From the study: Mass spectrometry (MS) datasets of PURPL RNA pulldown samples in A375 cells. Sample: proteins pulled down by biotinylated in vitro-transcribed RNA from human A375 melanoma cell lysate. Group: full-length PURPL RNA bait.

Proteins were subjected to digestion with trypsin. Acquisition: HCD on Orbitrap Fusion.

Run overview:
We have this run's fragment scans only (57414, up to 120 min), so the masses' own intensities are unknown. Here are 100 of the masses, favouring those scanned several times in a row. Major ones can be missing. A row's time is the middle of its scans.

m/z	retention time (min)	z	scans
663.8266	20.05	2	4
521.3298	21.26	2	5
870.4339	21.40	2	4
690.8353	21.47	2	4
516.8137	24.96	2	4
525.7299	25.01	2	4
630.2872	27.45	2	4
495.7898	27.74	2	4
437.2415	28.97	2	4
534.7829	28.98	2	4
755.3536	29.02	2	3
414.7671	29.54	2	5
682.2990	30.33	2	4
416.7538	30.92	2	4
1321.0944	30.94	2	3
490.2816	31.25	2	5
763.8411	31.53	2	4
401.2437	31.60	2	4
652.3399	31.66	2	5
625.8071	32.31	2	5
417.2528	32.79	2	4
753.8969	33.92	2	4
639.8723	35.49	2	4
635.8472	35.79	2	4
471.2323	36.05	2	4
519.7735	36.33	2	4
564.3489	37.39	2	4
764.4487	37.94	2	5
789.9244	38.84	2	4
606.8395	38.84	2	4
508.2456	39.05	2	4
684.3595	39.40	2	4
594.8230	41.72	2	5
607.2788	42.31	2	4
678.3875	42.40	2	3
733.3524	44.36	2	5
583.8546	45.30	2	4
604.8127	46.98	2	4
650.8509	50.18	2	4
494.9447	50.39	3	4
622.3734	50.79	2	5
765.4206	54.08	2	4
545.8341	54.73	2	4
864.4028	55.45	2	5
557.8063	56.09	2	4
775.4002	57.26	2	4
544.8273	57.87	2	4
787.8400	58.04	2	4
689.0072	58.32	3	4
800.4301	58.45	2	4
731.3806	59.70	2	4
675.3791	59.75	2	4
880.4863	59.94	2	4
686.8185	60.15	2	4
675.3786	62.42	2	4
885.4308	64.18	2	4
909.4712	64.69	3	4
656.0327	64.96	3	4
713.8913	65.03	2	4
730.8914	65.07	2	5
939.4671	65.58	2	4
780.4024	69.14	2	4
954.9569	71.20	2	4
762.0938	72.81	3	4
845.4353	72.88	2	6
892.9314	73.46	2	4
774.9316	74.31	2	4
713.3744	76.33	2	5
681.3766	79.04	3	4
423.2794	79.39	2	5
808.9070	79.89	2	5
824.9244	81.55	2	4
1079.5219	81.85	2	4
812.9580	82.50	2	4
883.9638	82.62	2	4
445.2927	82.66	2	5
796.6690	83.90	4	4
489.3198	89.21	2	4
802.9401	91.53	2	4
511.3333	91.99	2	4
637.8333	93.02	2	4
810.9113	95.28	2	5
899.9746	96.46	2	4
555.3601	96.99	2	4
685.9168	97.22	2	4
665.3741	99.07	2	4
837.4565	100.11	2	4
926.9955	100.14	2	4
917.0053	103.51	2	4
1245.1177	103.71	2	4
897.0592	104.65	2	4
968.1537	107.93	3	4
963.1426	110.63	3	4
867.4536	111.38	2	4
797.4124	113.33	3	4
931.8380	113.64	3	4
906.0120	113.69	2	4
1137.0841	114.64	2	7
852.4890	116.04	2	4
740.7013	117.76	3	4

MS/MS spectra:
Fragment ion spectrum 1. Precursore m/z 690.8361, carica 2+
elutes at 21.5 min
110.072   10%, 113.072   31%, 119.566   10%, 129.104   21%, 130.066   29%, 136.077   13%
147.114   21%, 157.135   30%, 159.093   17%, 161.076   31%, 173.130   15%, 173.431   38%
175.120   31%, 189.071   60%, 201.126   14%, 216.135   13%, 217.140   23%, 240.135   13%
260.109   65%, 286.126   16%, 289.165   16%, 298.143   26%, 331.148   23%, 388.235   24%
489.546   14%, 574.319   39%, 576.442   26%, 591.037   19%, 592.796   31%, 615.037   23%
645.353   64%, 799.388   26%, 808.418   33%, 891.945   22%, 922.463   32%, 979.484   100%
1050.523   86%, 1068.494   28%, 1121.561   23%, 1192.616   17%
Call: GMAAAGNYAWVNR
Est. probability: 0.99
Protein: RNA-splicing ligase RtcB homolog (RTCB, Q9Y3I0)
Fragment ions:
110.072   10% <none>, 113.072   31% <none>, 119.566   10% <none>, 129.104   21% <none>, 130.066   29% <none>, 136.077   13% <Imm-Y>
147.114   21% <none>, 157.135   30% <none>, 159.093   17% <Imm-W>, 161.076   31% <a2>, 173.130   15% <none>, 173.431   38% <none>
175.120   31% <y1>, 189.071   60% <b2>, 201.126   14% <none>, 216.135   13% <none>, 217.140   23% <none>, 240.135   13% <none>
260.109   65% <b3>, 286.126   16% <none>, 289.165   16% <y2>, 298.143   26% <none>, 331.148   23% <b4>, 388.235   24% <y3>
489.546   14% <none>, 574.319   39% <y4>, 576.442   26% <none>, 591.037   19% <none>, 592.796   31% <none>, 615.037   23% <none>
645.353   64% <y5>, 799.388   26% <none>, 808.418   33% <y6>, 891.945   22% <none>, 922.463   32% <y7>, 979.484   100% <y8>
1050.523   86% <y9>, 1068.494   28% <none>, 1121.561   23% <y10>, 1192.616   17% <none>

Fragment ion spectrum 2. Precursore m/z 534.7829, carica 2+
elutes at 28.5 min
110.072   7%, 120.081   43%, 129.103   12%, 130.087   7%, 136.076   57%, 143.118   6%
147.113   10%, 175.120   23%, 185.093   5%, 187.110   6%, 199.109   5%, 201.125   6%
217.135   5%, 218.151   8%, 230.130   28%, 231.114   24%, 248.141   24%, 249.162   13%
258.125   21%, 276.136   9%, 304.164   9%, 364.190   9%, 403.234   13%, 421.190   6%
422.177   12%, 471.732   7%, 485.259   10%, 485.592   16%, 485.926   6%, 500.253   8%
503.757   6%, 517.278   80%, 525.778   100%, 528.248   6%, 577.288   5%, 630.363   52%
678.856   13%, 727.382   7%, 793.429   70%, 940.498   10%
Call: QFYINVER
Est. probability: 0.99
Protein: Eukaryotic initiation factor 4A-I (EIF4A1, P60842) (or a close relative)
Fragment ions:
110.072   7% <none>, 120.081   43% <Imm-F>, 129.103   12% <none>, 130.087   7% <none>, 136.076   57% <Imm-Y>, 143.118   6% <none>
147.113   10% <none>, 175.120   23% <y1>, 185.093   5% <none>, 187.110   6% <none>, 199.109   5% <none>, 201.125   6% <none>
217.135   5% <none>, 218.151   8% <none>, 230.130   28% <none>, 231.114   24% <none>, 248.141   24% <a2>, 249.162   13% <none>
258.125   21% <b2-H2O>, 276.136   9% <b2>, 304.164   9% <y2>, 364.190   9% <none>, 403.234   13% <y3>, 421.190   6% <b3-H2O>
422.177   12% <b3-NH3>, 471.732   7% <none>, 485.259   10% <none>, 485.592   16% <none>, 485.926   6% <none>, 500.253   8% <y4-NH3>
503.757   6% <none>, 517.278   80% <y4>, 525.778   100% <p-H2O(2+)>, 528.248   6% <none>, 577.288   5% <none>, 630.363   52% <y5>
678.856   13% <none>, 727.382   7% <none>, 793.429   70% <y6>, 940.498   10% <y7>

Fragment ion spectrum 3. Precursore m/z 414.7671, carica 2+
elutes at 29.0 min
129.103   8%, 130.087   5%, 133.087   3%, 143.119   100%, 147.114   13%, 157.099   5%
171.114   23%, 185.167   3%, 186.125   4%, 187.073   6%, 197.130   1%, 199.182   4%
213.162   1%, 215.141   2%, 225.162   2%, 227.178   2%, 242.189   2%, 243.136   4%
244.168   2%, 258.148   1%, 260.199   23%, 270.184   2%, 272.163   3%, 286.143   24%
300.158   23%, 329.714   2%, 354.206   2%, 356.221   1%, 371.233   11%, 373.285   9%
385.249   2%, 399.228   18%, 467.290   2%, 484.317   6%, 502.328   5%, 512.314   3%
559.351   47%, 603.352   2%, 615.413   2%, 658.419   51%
Call: GLVGEIIK
Est. probability: 0.99
Protein: Nucleoside diphosphate kinase A (NME1, P15531) (or a close relative)
Fragment ions:
129.103   8% <y1-H2O>, 130.087   5% <y1-NH3>, 133.087   3% <none>, 143.119   100% <a2>, 147.114   13% <y1>, 157.099   5% <internal VG>
171.114   23% <b2>, 185.167   3% <internal LV-CO>, 186.125   4% <none>, 187.073   6% <internal GE>, 197.130   1% <none>, 199.182   4% <internal II-CO>
213.162   1% <internal LV>, 215.141   2% <internal EI-CO>, 225.162   2% <none>, 227.178   2% <internal II>, 242.189   2% <a3>, 243.136   4% <internal EI>
244.168   2% <none>, 258.148   1% <none>, 260.199   23% <y2>, 270.184   2% <b3>, 272.163   3% <none>, 286.143   24% <internal VGE>
300.158   23% <internal GEI>, 329.714   2% <y6(2+)>, 354.206   2% <none>, 356.221   1% <internal EII>, 371.233   11% <none>, 373.285   9% <y3>
385.249   2% <none>, 399.228   18% <internal LVGE>, 467.290   2% <none>, 484.317   6% <y4-H2O>, 502.328   5% <y4>, 512.314   3% <none>
559.351   47% <y5>, 603.352   2% <none>, 615.413   2% <none>, 658.419   51% <y6>

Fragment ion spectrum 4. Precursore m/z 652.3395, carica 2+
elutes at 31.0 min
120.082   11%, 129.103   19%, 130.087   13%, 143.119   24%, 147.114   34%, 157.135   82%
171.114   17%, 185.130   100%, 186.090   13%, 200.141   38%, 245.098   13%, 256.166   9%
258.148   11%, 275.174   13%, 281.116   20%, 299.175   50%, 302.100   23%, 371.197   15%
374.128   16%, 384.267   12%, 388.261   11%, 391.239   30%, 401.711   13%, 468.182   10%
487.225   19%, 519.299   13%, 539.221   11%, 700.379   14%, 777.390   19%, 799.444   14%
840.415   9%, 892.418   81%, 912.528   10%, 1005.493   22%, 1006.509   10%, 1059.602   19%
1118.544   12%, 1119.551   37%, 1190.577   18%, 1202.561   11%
Call: LANIDEEMLQK
Est. probability: 0.99
Protein: Arginine--tRNA ligase, cytoplasmic (RARS1, P54136)
Fragment ions:
120.082   11% <none>, 129.103   19% <y1-H2O>, 130.087   13% <y1-NH3>, 143.119   24% <none>, 147.114   34% <y1>, 157.135   82% <a2>
171.114   17% <none>, 185.130   100% <b2>, 186.090   13% <internal AN>, 200.141   38% <none>, 245.098   13% <none>, 256.166   9% <none>
258.148   11% <y2-NH3>, 275.174   13% <y2>, 281.116   20% <none>, 299.175   50% <b3>, 302.100   23% <none>, 371.197   15% <none>
374.128   16% <none>, 384.267   12% <none>, 388.261   11% <y3>, 391.239   30% <none>, 401.711   13% <none>, 468.182   10% <none>
487.225   19% <none>, 519.299   13% <y4>, 539.221   11% <none>, 700.379   14% <none>, 777.390   19% <y6>, 799.444   14% <none>
840.415   9% <none>, 892.418   81% <y7>, 912.528   10% <none>, 1005.493   22% <y8>, 1006.509   10% <none>, 1059.602   19% <none>
1118.544   12% <none>, 1119.551   37% <y9>, 1190.577   18% <y10>, 1202.561   11% <none>

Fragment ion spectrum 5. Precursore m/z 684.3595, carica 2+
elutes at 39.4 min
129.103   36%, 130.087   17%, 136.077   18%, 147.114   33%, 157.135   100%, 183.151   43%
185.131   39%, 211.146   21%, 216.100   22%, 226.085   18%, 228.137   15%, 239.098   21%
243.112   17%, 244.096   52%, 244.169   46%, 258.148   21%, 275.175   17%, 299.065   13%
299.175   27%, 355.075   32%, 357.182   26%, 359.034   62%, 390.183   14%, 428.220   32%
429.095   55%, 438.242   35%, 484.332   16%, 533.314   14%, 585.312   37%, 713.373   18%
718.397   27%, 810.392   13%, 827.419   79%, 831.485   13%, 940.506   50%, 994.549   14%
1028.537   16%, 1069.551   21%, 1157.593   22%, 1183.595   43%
Call: ALNEINQFYQK
Est. probability: 0.99
Protein: Alpha-S2-casein (CSN1S2, P02663, Bos taurus), a common contaminant
Fragment ions:
129.103   36% <y1-H2O>, 130.087   17% <y1-NH3>, 136.077   18% <Imm-Y>, 147.114   33% <y1>, 157.135   100% <a2>, 183.151   43% <none>
185.131   39% <b2>, 211.146   21% <none>, 216.100   22% <internal NE-CO>, 226.085   18% <internal NE-H2O>, 228.137   15% <internal LN>, 239.098   21% <none>
243.112   17% <internal NQ>, 244.096   52% <internal NE>, 244.169   46% <none>, 258.148   21% <y2-NH3>, 275.175   17% <y2>, 299.065   13% <none>
299.175   27% <b3>, 355.075   32% <none>, 357.182   26% <internal LNE>, 359.034   62% <none>, 390.183   14% <internal NQF>, 428.220   32% <b4>
429.095   55% <none>, 438.242   35% <y3>, 484.332   16% <none>, 533.314   14% <none>, 585.312   37% <y4>, 713.373   18% <y5>
718.397   27% <none>, 810.392   13% <y6-NH3>, 827.419   79% <y6>, 831.485   13% <none>, 940.506   50% <y7>, 994.549   14% <none>
1028.537   16% <none>, 1069.551   21% <y8>, 1157.593   22% <none>, 1183.595   43% <y9>

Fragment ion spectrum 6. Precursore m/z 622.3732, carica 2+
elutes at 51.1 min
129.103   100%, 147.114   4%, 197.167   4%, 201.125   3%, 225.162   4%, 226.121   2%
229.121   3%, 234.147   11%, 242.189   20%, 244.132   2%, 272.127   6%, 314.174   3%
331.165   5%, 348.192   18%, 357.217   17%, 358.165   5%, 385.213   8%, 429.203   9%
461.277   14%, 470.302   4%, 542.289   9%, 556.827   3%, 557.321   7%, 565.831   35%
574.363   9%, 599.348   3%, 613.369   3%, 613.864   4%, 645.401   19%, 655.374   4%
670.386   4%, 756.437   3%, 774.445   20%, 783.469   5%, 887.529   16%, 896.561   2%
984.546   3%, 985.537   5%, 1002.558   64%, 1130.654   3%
Call: LKDLEALLNSK
Est. probability: 0.99
Protein: Prelamin-A/C (LMNA, P02545)
Fragment ions:
129.103   100% <y1-H2O>, 147.114   4% <y1>, 197.167   4% <none>, 201.125   3% <internal DL-CO>, 225.162   4% <b2-NH3>, 226.121   2% <none>
229.121   3% <internal DL>, 234.147   11% <y2>, 242.189   20% <b2>, 244.132   2% <internal KD>, 272.127   6% <none>, 314.174   3% <internal LEA>
331.165   5% <y3-NH3>, 348.192   18% <y3>, 357.217   17% <b3>, 358.165   5% <internal DLE>, 385.213   8% <none>, 429.203   9% <internal DLEA>
461.277   14% <y4>, 470.302   4% <b4>, 542.289   9% <none>, 556.827   3% <y10-H2O(2+)>, 557.321   7% <y10-NH3(2+)>, 565.831   35% <y10(2+)>
574.363   9% <y5>, 599.348   3% <b5>, 613.369   3% <p-H2O(2+)>, 613.864   4% <p-NH3(2+)>, 645.401   19% <y6>, 655.374   4% <none>
670.386   4% <b6>, 756.437   3% <y7-H2O>, 774.445   20% <y7>, 783.469   5% <b7>, 887.529   16% <y8>, 896.561   2% <b8>
984.546   3% <y9-H2O>, 985.537   5% <y9-NH3>, 1002.558   64% <y9>, 1130.654   3% <y10>

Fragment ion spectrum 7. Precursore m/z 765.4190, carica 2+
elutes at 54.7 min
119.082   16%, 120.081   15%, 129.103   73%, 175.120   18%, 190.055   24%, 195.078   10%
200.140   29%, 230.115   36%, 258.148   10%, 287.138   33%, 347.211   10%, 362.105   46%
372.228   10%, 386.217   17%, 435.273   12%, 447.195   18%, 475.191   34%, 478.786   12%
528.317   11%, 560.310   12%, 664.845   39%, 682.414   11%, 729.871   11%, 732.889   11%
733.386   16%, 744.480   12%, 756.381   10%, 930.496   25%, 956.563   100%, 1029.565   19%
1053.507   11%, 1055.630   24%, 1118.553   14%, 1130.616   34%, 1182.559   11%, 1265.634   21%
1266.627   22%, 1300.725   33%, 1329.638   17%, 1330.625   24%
Call: [+42.0106]-M[+15.9949]DGIVPDIAVGTKR
Est. probability: 0.90
Protein: Polypyrimidine tract-binding protein 1 (PTBP1, P26599)
Fragment ions:
119.082   16% <none>, 120.081   15% <none>, 129.103   73% <none>, 175.120   18% <y1>, 190.055   24% <b1>, 195.078   10% <none>
200.140   29% <none>, 230.115   36% <none>, 258.148   10% <internal VGT>, 287.138   33% <none>, 347.211   10% <none>, 362.105   46% <b3>
372.228   10% <none>, 386.217   17% <none>, 435.273   12% <none>, 447.195   18% <a4>, 475.191   34% <b4>, 478.786   12% <y9(2+)>
528.317   11% <y10(2+)>, 560.310   12% <none>, 664.845   39% <none>, 682.414   11% <none>, 729.871   11% <none>, 732.889   11% <none>
733.386   16% <none>, 744.480   12% <y7>, 756.381   10% <none>, 930.496   25% <none>, 956.563   100% <y9>, 1029.565   19% <none>
1053.507   11% <none>, 1055.630   24% <y10>, 1118.553   14% <none>, 1130.616   34% <none>, 1182.559   11% <none>, 1265.634   21% <none>
1266.627   22% <none>, 1300.725   33% <none>, 1329.638   17% <none>, 1330.625   24% <none>
Likely interfering peptide: AKFEELNM[+15.9949]DLFR, 2+, precursor 764.89. Ions: b2 = 200.140, b3 = 347.211, y3 = 435.273, y8 = 1053.507, y9 = 1182.559

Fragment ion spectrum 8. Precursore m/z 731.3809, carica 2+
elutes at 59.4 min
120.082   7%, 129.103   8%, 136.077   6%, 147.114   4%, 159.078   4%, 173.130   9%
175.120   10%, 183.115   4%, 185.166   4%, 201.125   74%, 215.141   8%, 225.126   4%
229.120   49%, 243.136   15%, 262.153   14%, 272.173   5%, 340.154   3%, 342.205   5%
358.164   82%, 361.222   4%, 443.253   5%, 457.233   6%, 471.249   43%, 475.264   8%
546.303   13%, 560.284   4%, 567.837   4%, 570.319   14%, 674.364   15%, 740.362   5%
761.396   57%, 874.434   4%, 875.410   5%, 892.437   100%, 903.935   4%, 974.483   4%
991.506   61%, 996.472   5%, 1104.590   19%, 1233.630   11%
Call: DIELVMSQANVSR
Est. probability: 0.99
Protein: Nascent polypeptide-associated complex subunit alpha (NACA, Q13765)
Fragment ions:
120.082   7% <none>, 129.103   8% <none>, 136.077   6% <none>, 147.114   4% <none>, 159.078   4% <none>, 173.130   9% <none>
175.120   10% <y1>, 183.115   4% <none>, 185.166   4% <none>, 201.125   74% <a2>, 215.141   8% <internal IE-CO>, 225.126   4% <internal IE-H2O>
229.120   49% <b2>, 243.136   15% <internal IE>, 262.153   14% <y2>, 272.173   5% <none>, 340.154   3% <b3-H2O>, 342.205   5% <internal ELV>
358.164   82% <b3>, 361.222   4% <y3>, 443.253   5% <a4>, 457.233   6% <none>, 471.249   43% <b4>, 475.264   8% <y4>
546.303   13% <y5>, 560.284   4% <none>, 567.837   4% <none>, 570.319   14% <b5>, 674.364   15% <y6>, 740.362   5% <none>
761.396   57% <y7>, 874.434   4% <y8-H2O>, 875.410   5% <y8-NH3>, 892.437   100% <y8>, 903.935   4% <none>, 974.483   4% <y9-NH3>
991.506   61% <y9>, 996.472   5% <none>, 1104.590   19% <y10>, 1233.630   11% <y11>

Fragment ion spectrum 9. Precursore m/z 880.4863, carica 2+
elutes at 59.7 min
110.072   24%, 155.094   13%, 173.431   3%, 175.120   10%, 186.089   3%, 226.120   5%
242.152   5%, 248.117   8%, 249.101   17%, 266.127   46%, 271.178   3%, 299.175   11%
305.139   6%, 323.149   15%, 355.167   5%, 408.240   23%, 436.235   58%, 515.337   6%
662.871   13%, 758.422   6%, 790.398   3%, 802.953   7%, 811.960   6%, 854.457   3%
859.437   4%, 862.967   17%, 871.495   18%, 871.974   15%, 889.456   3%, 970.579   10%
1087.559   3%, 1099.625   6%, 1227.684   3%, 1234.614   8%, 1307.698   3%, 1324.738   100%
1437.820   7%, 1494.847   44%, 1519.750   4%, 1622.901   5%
Call: HQGLPQEVLNENLLR
Est. probability: 0.99
Protein: Alpha-S1-casein (CSN1S1, P02662, Bos taurus), a common contaminant
Fragment ions:
110.072   24% <Imm-H>, 155.094   13% <none>, 173.431   3% <none>, 175.120   10% <y1>, 186.089   3% <internal QG>, 226.120   5% <internal PQ>
242.152   5% <none>, 248.117   8% <b2-H2O>, 249.101   17% <b2-NH3>, 266.127   46% <b2>, 271.178   3% <y2-NH3>, 299.175   11% <internal QGL>
305.139   6% <b3-H2O>, 323.149   15% <b3>, 355.167   5% <internal PQE>, 408.240   23% <a4>, 436.235   58% <b4>, 515.337   6% <y4>
662.871   13% <y11(2+)>, 758.422   6% <y6>, 790.398   3% <b7>, 802.953   7% <y14-H2O(2+)>, 811.960   6% <y14(2+)>, 854.457   3% <none>
859.437   4% <none>, 862.967   17% <none>, 871.495   18% <none>, 871.974   15% <p-NH3(2+)>, 889.456   3% <b8>, 970.579   10% <y8>
1087.559   3% <none>, 1099.625   6% <y9>, 1227.684   3% <y10>, 1234.614   8% <none>, 1307.698   3% <y11-NH3>, 1324.738   100% <y11>
1437.820   7% <y12>, 1494.847   44% <y13>, 1519.750   4% <none>, 1622.901   5% <y14>

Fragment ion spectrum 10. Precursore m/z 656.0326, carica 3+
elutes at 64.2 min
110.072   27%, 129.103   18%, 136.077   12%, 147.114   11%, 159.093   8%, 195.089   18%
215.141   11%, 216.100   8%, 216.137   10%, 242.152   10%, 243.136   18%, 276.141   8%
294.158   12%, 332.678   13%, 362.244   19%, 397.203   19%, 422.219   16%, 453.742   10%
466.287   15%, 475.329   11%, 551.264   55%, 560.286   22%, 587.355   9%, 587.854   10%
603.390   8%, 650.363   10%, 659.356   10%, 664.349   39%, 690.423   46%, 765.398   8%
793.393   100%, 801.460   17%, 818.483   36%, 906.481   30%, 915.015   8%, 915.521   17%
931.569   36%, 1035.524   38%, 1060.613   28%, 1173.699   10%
Call: HGVQELEIELQSQLSKK
Est. probability: 0.99
Protein: Keratin, type I cytoskeletal 9 (KRT9, P35527) (or a close relative), a common contaminant
Fragment ions:
110.072   27% <Imm-H>, 129.103   18% <y1-H2O>, 136.077   12% <none>, 147.114   11% <y1>, 159.093   8% <none>, 195.089   18% <b2>
215.141   11% <internal EL-CO>, 216.100   8% <internal QS>, 216.137   10% <internal SK>, 242.152   10% <internal LQ>, 243.136   18% <internal EL>, 276.141   8% <none>
294.158   12% <b3>, 332.678   13% <b6(2+)>, 362.244   19% <y3>, 397.203   19% <b7(2+)>, 422.219   16% <b4>, 453.742   10% <b8(2+)>
466.287   15% <y8(2+)>, 475.329   11% <y4>, 551.264   55% <b5>, 560.286   22% <none>, 587.355   9% <y10(2+)>, 587.854   10% <y10(2+) 13C>
603.390   8% <y5>, 650.363   10% <p-NH3(3+)>, 659.356   10% <none>, 664.349   39% <b6>, 690.423   46% <y6>, 765.398   8% <a7>
793.393   100% <b7>, 801.460   17% <y7-NH3>, 818.483   36% <y7>, 906.481   30% <b8>, 915.015   8% <y16(2+)>, 915.521   17% <y16(2+) 13C>
931.569   36% <y8>, 1035.524   38% <b9>, 1060.613   28% <y9>, 1173.699   10% <y10>

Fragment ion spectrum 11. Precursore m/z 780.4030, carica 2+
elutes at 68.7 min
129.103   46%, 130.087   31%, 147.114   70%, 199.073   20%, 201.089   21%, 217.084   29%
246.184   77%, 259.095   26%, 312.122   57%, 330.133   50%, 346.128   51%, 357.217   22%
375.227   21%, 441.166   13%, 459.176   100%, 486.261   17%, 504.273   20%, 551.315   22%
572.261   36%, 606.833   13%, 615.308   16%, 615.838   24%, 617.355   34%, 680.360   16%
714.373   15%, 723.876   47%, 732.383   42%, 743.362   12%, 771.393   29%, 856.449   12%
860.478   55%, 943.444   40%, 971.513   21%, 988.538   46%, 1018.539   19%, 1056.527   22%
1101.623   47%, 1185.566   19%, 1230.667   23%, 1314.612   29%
Call: [+42.0106]-ASEELQKDLEEVK
Est. probability: 0.99
Protein: Calcyclin-binding protein (CACYBP, Q9HB71)
Fragment ions:
129.103   46% <y1-H2O>, 130.087   31% <y1-NH3>, 147.114   70% <y1>, 199.073   20% <internal SE-H2O>, 201.089   21% <b2>, 217.084   29% <internal SE>
246.184   77% <y2>, 259.095   26% <internal EE>, 312.122   57% <b3-H2O>, 330.133   50% <b3>, 346.128   51% <internal SEE>, 357.217   22% <y3-H2O>
375.227   21% <y3>, 441.166   13% <b4-H2O>, 459.176   100% <b4>, 486.261   17% <y4-H2O>, 504.273   20% <y4>, 551.315   22% <y9(2+)>
572.261   36% <b5>, 606.833   13% <y10-H2O(2+)>, 615.308   16% <none>, 615.838   24% <y10(2+)>, 617.355   34% <y5>, 680.360   16% <y11(2+)>
714.373   15% <y6-H2O>, 723.876   47% <y12(2+)>, 732.383   42% <y6>, 743.362   12% <none>, 771.393   29% <p-H2O(2+)>, 856.449   12% <none>
860.478   55% <y7>, 943.444   40% <b8>, 971.513   21% <y8-NH3>, 988.538   46% <y8>, 1018.539   19% <none>, 1056.527   22% <b9>
1101.623   47% <y9>, 1185.566   19% <b10>, 1230.667   23% <y10>, 1314.612   29% <b11>

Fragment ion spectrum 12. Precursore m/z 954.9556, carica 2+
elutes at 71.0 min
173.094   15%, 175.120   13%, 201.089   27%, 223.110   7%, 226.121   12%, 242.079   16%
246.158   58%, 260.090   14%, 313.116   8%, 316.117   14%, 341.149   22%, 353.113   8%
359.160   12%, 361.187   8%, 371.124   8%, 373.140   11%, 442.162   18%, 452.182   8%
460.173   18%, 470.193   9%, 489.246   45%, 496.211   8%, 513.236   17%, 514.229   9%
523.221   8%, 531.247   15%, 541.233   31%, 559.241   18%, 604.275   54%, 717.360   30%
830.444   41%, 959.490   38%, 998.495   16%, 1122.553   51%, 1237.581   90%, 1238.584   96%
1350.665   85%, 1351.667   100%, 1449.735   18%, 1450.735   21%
Call: AEDGSVIDYELIDQDAR
Est. probability: 0.99
Protein: Annexin A2 (ANXA2, P07355)
Fragment ions:
173.094   15% <a2>, 175.120   13% <y1>, 201.089   27% <b2>, 223.110   7% <none>, 226.121   12% <none>, 242.079   16% <internal DGS-H2O>
246.158   58% <y2>, 260.090   14% <internal DGS>, 313.116   8% <none>, 316.117   14% <b3>, 341.149   22% <none>, 353.113   8% <none>
359.160   12% <internal DGSV>, 361.187   8% <y3>, 371.124   8% <none>, 373.140   11% <b4>, 442.162   18% <b5-H2O>, 452.182   8% <none>
460.173   18% <b5>, 470.193   9% <none>, 489.246   45% <y4>, 496.211   8% <none>, 513.236   17% <none>, 514.229   9% <none>
523.221   8% <none>, 531.247   15% <a6>, 541.233   31% <b6-H2O>, 559.241   18% <b6>, 604.275   54% <y5>, 717.360   30% <y6>
830.444   41% <y7>, 959.490   38% <y8>, 998.495   16% <none>, 1122.553   51% <y9>, 1237.581   90% <y10>, 1238.584   96% <y10 13C>
1350.665   85% <y11>, 1351.667   100% <y11 13C>, 1449.735   18% <y12>, 1450.735   21% <y12 13C>

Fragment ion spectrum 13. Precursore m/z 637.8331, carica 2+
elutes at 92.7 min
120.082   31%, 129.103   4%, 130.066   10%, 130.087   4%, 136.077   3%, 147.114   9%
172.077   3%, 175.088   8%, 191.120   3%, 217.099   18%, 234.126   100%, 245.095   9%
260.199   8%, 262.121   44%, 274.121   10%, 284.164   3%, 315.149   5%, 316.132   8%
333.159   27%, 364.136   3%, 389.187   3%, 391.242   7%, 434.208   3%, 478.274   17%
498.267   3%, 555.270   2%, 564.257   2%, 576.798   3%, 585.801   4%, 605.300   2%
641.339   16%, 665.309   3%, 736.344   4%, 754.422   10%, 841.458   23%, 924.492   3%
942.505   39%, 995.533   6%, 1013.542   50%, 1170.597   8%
Call: NFATSLYSMIK
Est. probability: 0.99
Protein: Annexin A5 (ANXA5, P08758)
Fragment ions:
120.082   31% <Imm-F>, 129.103   4% <y1-H2O>, 130.066   10% <none>, 130.087   4% <y1-NH3>, 136.077   3% <Imm-Y>, 147.114   9% <y1>
172.077   3% <none>, 175.088   8% <none>, 191.120   3% <none>, 217.099   18% <none>, 234.126   100% <a2>, 245.095   9% <b2-NH3>
260.199   8% <y2>, 262.121   44% <b2>, 274.121   10% <none>, 284.164   3% <none>, 315.149   5% <b3-H2O>, 316.132   8% <b3-NH3>
333.159   27% <b3>, 364.136   3% <none>, 389.187   3% <none>, 391.242   7% <y3>, 434.208   3% <b4>, 478.274   17% <y4>
498.267   3% <y9-H2O(2+)>, 555.270   2% <none>, 564.257   2% <none>, 576.798   3% <none>, 585.801   4% <none>, 605.300   2% <none>
641.339   16% <y5>, 665.309   3% <none>, 736.344   4% <none>, 754.422   10% <y6>, 841.458   23% <y7>, 924.492   3% <y8-H2O>
942.505   39% <y8>, 995.533   6% <y9-H2O>, 1013.542   50% <y9>, 1170.597   8% <none>

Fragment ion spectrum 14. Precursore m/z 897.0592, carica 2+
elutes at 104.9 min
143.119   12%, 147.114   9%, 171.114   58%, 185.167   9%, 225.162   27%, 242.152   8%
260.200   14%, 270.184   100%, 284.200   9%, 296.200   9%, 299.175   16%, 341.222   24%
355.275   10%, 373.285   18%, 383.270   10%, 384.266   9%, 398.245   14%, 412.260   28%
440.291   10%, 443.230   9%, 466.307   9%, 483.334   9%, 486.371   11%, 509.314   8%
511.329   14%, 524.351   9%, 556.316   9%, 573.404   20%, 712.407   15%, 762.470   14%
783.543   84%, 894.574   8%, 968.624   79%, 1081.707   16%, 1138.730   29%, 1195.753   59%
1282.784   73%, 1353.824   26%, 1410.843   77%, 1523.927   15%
Call: VAVLGASGGIGQPLSLLLK
Est. probability: 0.99
Protein: Malate dehydrogenase, mitochondrial (MDH2, P40926)
Fragment ions:
143.119   12% <a2>, 147.114   9% <y1>, 171.114   58% <b2>, 185.167   9% <none>, 225.162   27% <none>, 242.152   8% <internal LGA>
260.200   14% <y2>, 270.184   100% <b3>, 284.200   9% <internal AVL>, 296.200   9% <none>, 299.175   16% <internal IGQ>, 341.222   24% <internal AVLG>
355.275   10% <y3-H2O>, 373.285   18% <y3>, 383.270   10% <b4>, 384.266   9% <none>, 398.245   14% <none>, 412.260   28% <none>
440.291   10% <b5>, 443.230   9% <none>, 466.307   9% <none>, 483.334   9% <a6>, 486.371   11% <y4>, 509.314   8% <none>
511.329   14% <b6>, 524.351   9% <internal PLSLL>, 556.316   9% <none>, 573.404   20% <y5>, 712.407   15% <b9>, 762.470   14% <y16(2+)>
783.543   84% <y7>, 894.574   8% <y8-NH3>, 968.624   79% <y9>, 1081.707   16% <y10>, 1138.730   29% <y11>, 1195.753   59% <y12>
1282.784   73% <y13>, 1353.824   26% <y14>, 1410.843   77% <y15>, 1523.927   15% <y16>

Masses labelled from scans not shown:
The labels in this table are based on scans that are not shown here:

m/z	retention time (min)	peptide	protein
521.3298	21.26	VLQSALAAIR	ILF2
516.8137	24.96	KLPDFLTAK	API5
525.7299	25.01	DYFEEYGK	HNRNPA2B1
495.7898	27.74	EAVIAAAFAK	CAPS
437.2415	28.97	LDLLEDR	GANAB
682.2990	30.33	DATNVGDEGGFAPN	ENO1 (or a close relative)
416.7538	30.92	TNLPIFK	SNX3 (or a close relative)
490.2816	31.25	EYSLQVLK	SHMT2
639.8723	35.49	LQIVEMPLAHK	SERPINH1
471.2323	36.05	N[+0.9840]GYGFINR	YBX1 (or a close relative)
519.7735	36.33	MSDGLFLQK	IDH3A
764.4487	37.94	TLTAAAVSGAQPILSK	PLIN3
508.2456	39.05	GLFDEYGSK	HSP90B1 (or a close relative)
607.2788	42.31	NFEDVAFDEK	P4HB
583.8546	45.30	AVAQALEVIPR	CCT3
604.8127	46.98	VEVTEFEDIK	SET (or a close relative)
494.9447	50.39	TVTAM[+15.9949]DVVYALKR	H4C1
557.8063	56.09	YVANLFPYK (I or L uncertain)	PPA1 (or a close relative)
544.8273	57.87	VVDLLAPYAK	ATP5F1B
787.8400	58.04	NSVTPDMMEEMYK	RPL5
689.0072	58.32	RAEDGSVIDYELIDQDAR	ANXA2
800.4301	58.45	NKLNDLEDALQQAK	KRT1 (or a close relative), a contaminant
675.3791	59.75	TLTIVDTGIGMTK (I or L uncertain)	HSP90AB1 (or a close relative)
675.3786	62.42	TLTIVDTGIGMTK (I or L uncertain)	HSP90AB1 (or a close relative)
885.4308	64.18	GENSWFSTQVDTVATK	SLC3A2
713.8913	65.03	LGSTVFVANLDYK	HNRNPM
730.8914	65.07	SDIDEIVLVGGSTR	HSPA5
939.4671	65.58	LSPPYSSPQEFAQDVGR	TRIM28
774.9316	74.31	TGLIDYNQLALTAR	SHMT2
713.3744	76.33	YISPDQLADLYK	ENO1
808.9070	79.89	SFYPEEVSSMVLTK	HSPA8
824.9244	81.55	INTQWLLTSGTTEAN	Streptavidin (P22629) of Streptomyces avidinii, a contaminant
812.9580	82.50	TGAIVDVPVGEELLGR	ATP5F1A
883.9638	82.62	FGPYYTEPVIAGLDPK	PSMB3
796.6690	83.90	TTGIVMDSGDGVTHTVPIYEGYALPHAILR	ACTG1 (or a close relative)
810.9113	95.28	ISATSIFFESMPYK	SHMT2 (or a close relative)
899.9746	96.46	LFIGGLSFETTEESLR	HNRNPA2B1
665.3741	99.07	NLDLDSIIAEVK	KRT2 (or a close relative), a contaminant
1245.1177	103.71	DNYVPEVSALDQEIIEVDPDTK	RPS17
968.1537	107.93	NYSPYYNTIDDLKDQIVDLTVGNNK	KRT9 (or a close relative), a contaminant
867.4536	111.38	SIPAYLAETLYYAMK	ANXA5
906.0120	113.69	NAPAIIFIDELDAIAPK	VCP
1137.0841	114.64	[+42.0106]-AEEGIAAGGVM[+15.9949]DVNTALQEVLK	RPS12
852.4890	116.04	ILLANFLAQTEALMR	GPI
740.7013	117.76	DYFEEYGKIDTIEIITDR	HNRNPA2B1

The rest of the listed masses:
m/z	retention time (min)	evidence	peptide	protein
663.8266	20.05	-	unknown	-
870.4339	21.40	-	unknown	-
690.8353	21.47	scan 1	GMAAAGNYAWVNR	RTCB
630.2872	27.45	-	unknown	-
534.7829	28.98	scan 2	QFYINVER	EIF4A1 (or a close relative)
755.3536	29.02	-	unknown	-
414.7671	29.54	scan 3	GLVGEIIK	NME1 (or a close relative)
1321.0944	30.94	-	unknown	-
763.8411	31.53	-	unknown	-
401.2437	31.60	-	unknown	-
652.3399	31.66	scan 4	LANIDEEMLQK	RARS1
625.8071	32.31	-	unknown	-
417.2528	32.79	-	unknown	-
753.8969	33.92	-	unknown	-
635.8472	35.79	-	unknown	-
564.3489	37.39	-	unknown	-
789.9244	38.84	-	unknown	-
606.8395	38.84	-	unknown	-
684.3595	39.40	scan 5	ALNEINQFYQK	CSN1S2 of Bos taurus, a contaminant
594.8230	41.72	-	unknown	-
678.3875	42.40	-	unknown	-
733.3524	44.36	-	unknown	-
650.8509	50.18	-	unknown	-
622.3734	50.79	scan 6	LKDLEALLNSK	LMNA
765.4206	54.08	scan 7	[+42.0106]-M[+15.9949]DGIVPDIAVGTKR	PTBP1
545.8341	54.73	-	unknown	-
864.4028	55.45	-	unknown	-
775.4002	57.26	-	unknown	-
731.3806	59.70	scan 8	DIELVMSQANVSR	NACA
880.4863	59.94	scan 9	HQGLPQEVLNENLLR	CSN1S1 of Bos taurus, a contaminant
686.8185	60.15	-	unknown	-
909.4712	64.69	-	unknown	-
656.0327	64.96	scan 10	HGVQELEIELQSQLSKK	KRT9 (or a close relative), a contaminant
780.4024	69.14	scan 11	[+42.0106]-ASEELQKDLEEVK	CACYBP
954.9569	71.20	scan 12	AEDGSVIDYELIDQDAR	ANXA2
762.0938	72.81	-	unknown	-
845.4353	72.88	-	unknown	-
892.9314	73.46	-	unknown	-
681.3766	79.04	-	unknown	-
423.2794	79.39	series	likely a PEG-type polymer or detergent, one of a series 44.026 Da apart in neutral mass	-
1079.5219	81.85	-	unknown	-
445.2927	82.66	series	likely a PEG-type polymer or detergent, one of a series 44.026 Da apart in neutral mass	-
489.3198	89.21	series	likely a PEG-type polymer or detergent, one of a series 44.026 Da apart in neutral mass	-
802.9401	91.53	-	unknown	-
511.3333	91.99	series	likely a PEG-type polymer or detergent, one of a series 44.026 Da apart in neutral mass	-
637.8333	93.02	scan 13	NFATSLYSMIK	ANXA5
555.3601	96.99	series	likely a PEG-type polymer or detergent, one of a series 44.026 Da apart in neutral mass	-
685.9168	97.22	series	likely a PEG-type polymer or detergent, one of a series 44.026 Da apart in neutral mass	-
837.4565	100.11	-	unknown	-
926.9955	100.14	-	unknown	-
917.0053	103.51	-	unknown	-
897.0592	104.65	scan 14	VAVLGASGGIGQPLSLLLK	MDH2
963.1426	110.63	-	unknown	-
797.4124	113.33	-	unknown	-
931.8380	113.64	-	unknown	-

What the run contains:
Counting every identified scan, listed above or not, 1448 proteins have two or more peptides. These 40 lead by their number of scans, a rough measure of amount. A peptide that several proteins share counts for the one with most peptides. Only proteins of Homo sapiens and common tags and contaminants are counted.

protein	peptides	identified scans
Streptavidin (P22629, Streptomyces avidinii), a common contaminant	26	431
Keratin, type I cytoskeletal 10 (KRT10, P13645), a common contaminant	40	230
Keratin, type I cytoskeletal 9 (KRT9, P35527), a common contaminant	39	206
Keratin, type II cytoskeletal 1 (KRT1, P04264), a common contaminant	42	195
Glyceraldehyde-3-phosphate dehydrogenase (GAPDH, P04406)	23	179
Alpha-enolase (ENO1, P06733)	31	164
Endoplasmic reticulum chaperone BiP (HSPA5, P11021)	30	145
60 kDa heat shock protein, mitochondrial (HSPD1, P10809)	34	136
Heat shock cognate 71 kDa protein (HSPA8, P11142)	23	120
Keratin, type II cytoskeletal 2 epidermal (KRT2, P35908), a common contaminant	45	113
Heat shock protein HSP 90-beta (HSP90AB1, P08238)	27	112
Tubulin beta chain (TUBB, P07437)	24	110
ATP synthase F(1) complex subunit beta, mitochondrial (ATP5F1B, P06576)	24	105
Actin, cytoplasmic 2 (ACTG1, P63261) (or a close relative)	21	95
Prelamin-A/C (LMNA, P02545)	25	91
Alpha-actinin-4 (ACTN4, O43707)	40	88
Vimentin (VIM, P08670)	29	88
ATP synthase F(1) complex subunit alpha, mitochondrial (ATP5F1A, P25705)	17	88
Endoplasmin (HSP90B1, P14625)	30	87
Pyruvate kinase PKM (PKM, P14618)	25	80
Albumin (ALB, P02769, Bos taurus), a common contaminant	16	73
Stress-70 protein, mitochondrial (HSPA9, P38646)	21	62
Elongation factor 2 (EEF2, P13639)	19	62
Transitional endoplasmic reticulum ATPase (VCP, P55072)	26	61
Annexin A1 (ANXA1, P04083)	20	61
14-3-3 protein epsilon (YWHAE, P62258)	13	59
Annexin A2 (ANXA2, P07355)	20	58
Tubulin alpha-1B chain (TUBA1B, P68363) (or a close relative)	14	58
Keratin, type I cytoskeletal 14 (KRT14, P02533), a common contaminant	17	57
Peptidyl-prolyl cis-trans isomerase A (PPIA, P62937)	10	57
Pyruvate carboxylase, mitochondrial (PC, P11498)	28	56
Phosphoglycerate kinase 1 (PGK1, P00558)	15	56
X-ray repair cross-complementing protein 6 (XRCC6, P12956)	21	52
Interleukin enhancer-binding factor 3 (ILF3, Q12906)	20	51
Heterogeneous nuclear ribonucleoprotein M (HNRNPM, P52272)	17	50
Cofilin-1 (CFL1, P23528)	9	50
Glycogen phosphorylase, brain form (PYGB, P11216)	26	49
Cytoskeleton-associated protein 4 (CKAP4, Q07065)	20	46
Neutral alpha-glucosidase AB (GANAB, Q14697)	20	45
Elongation factor Tu, mitochondrial (TUFM, P49411)	16	43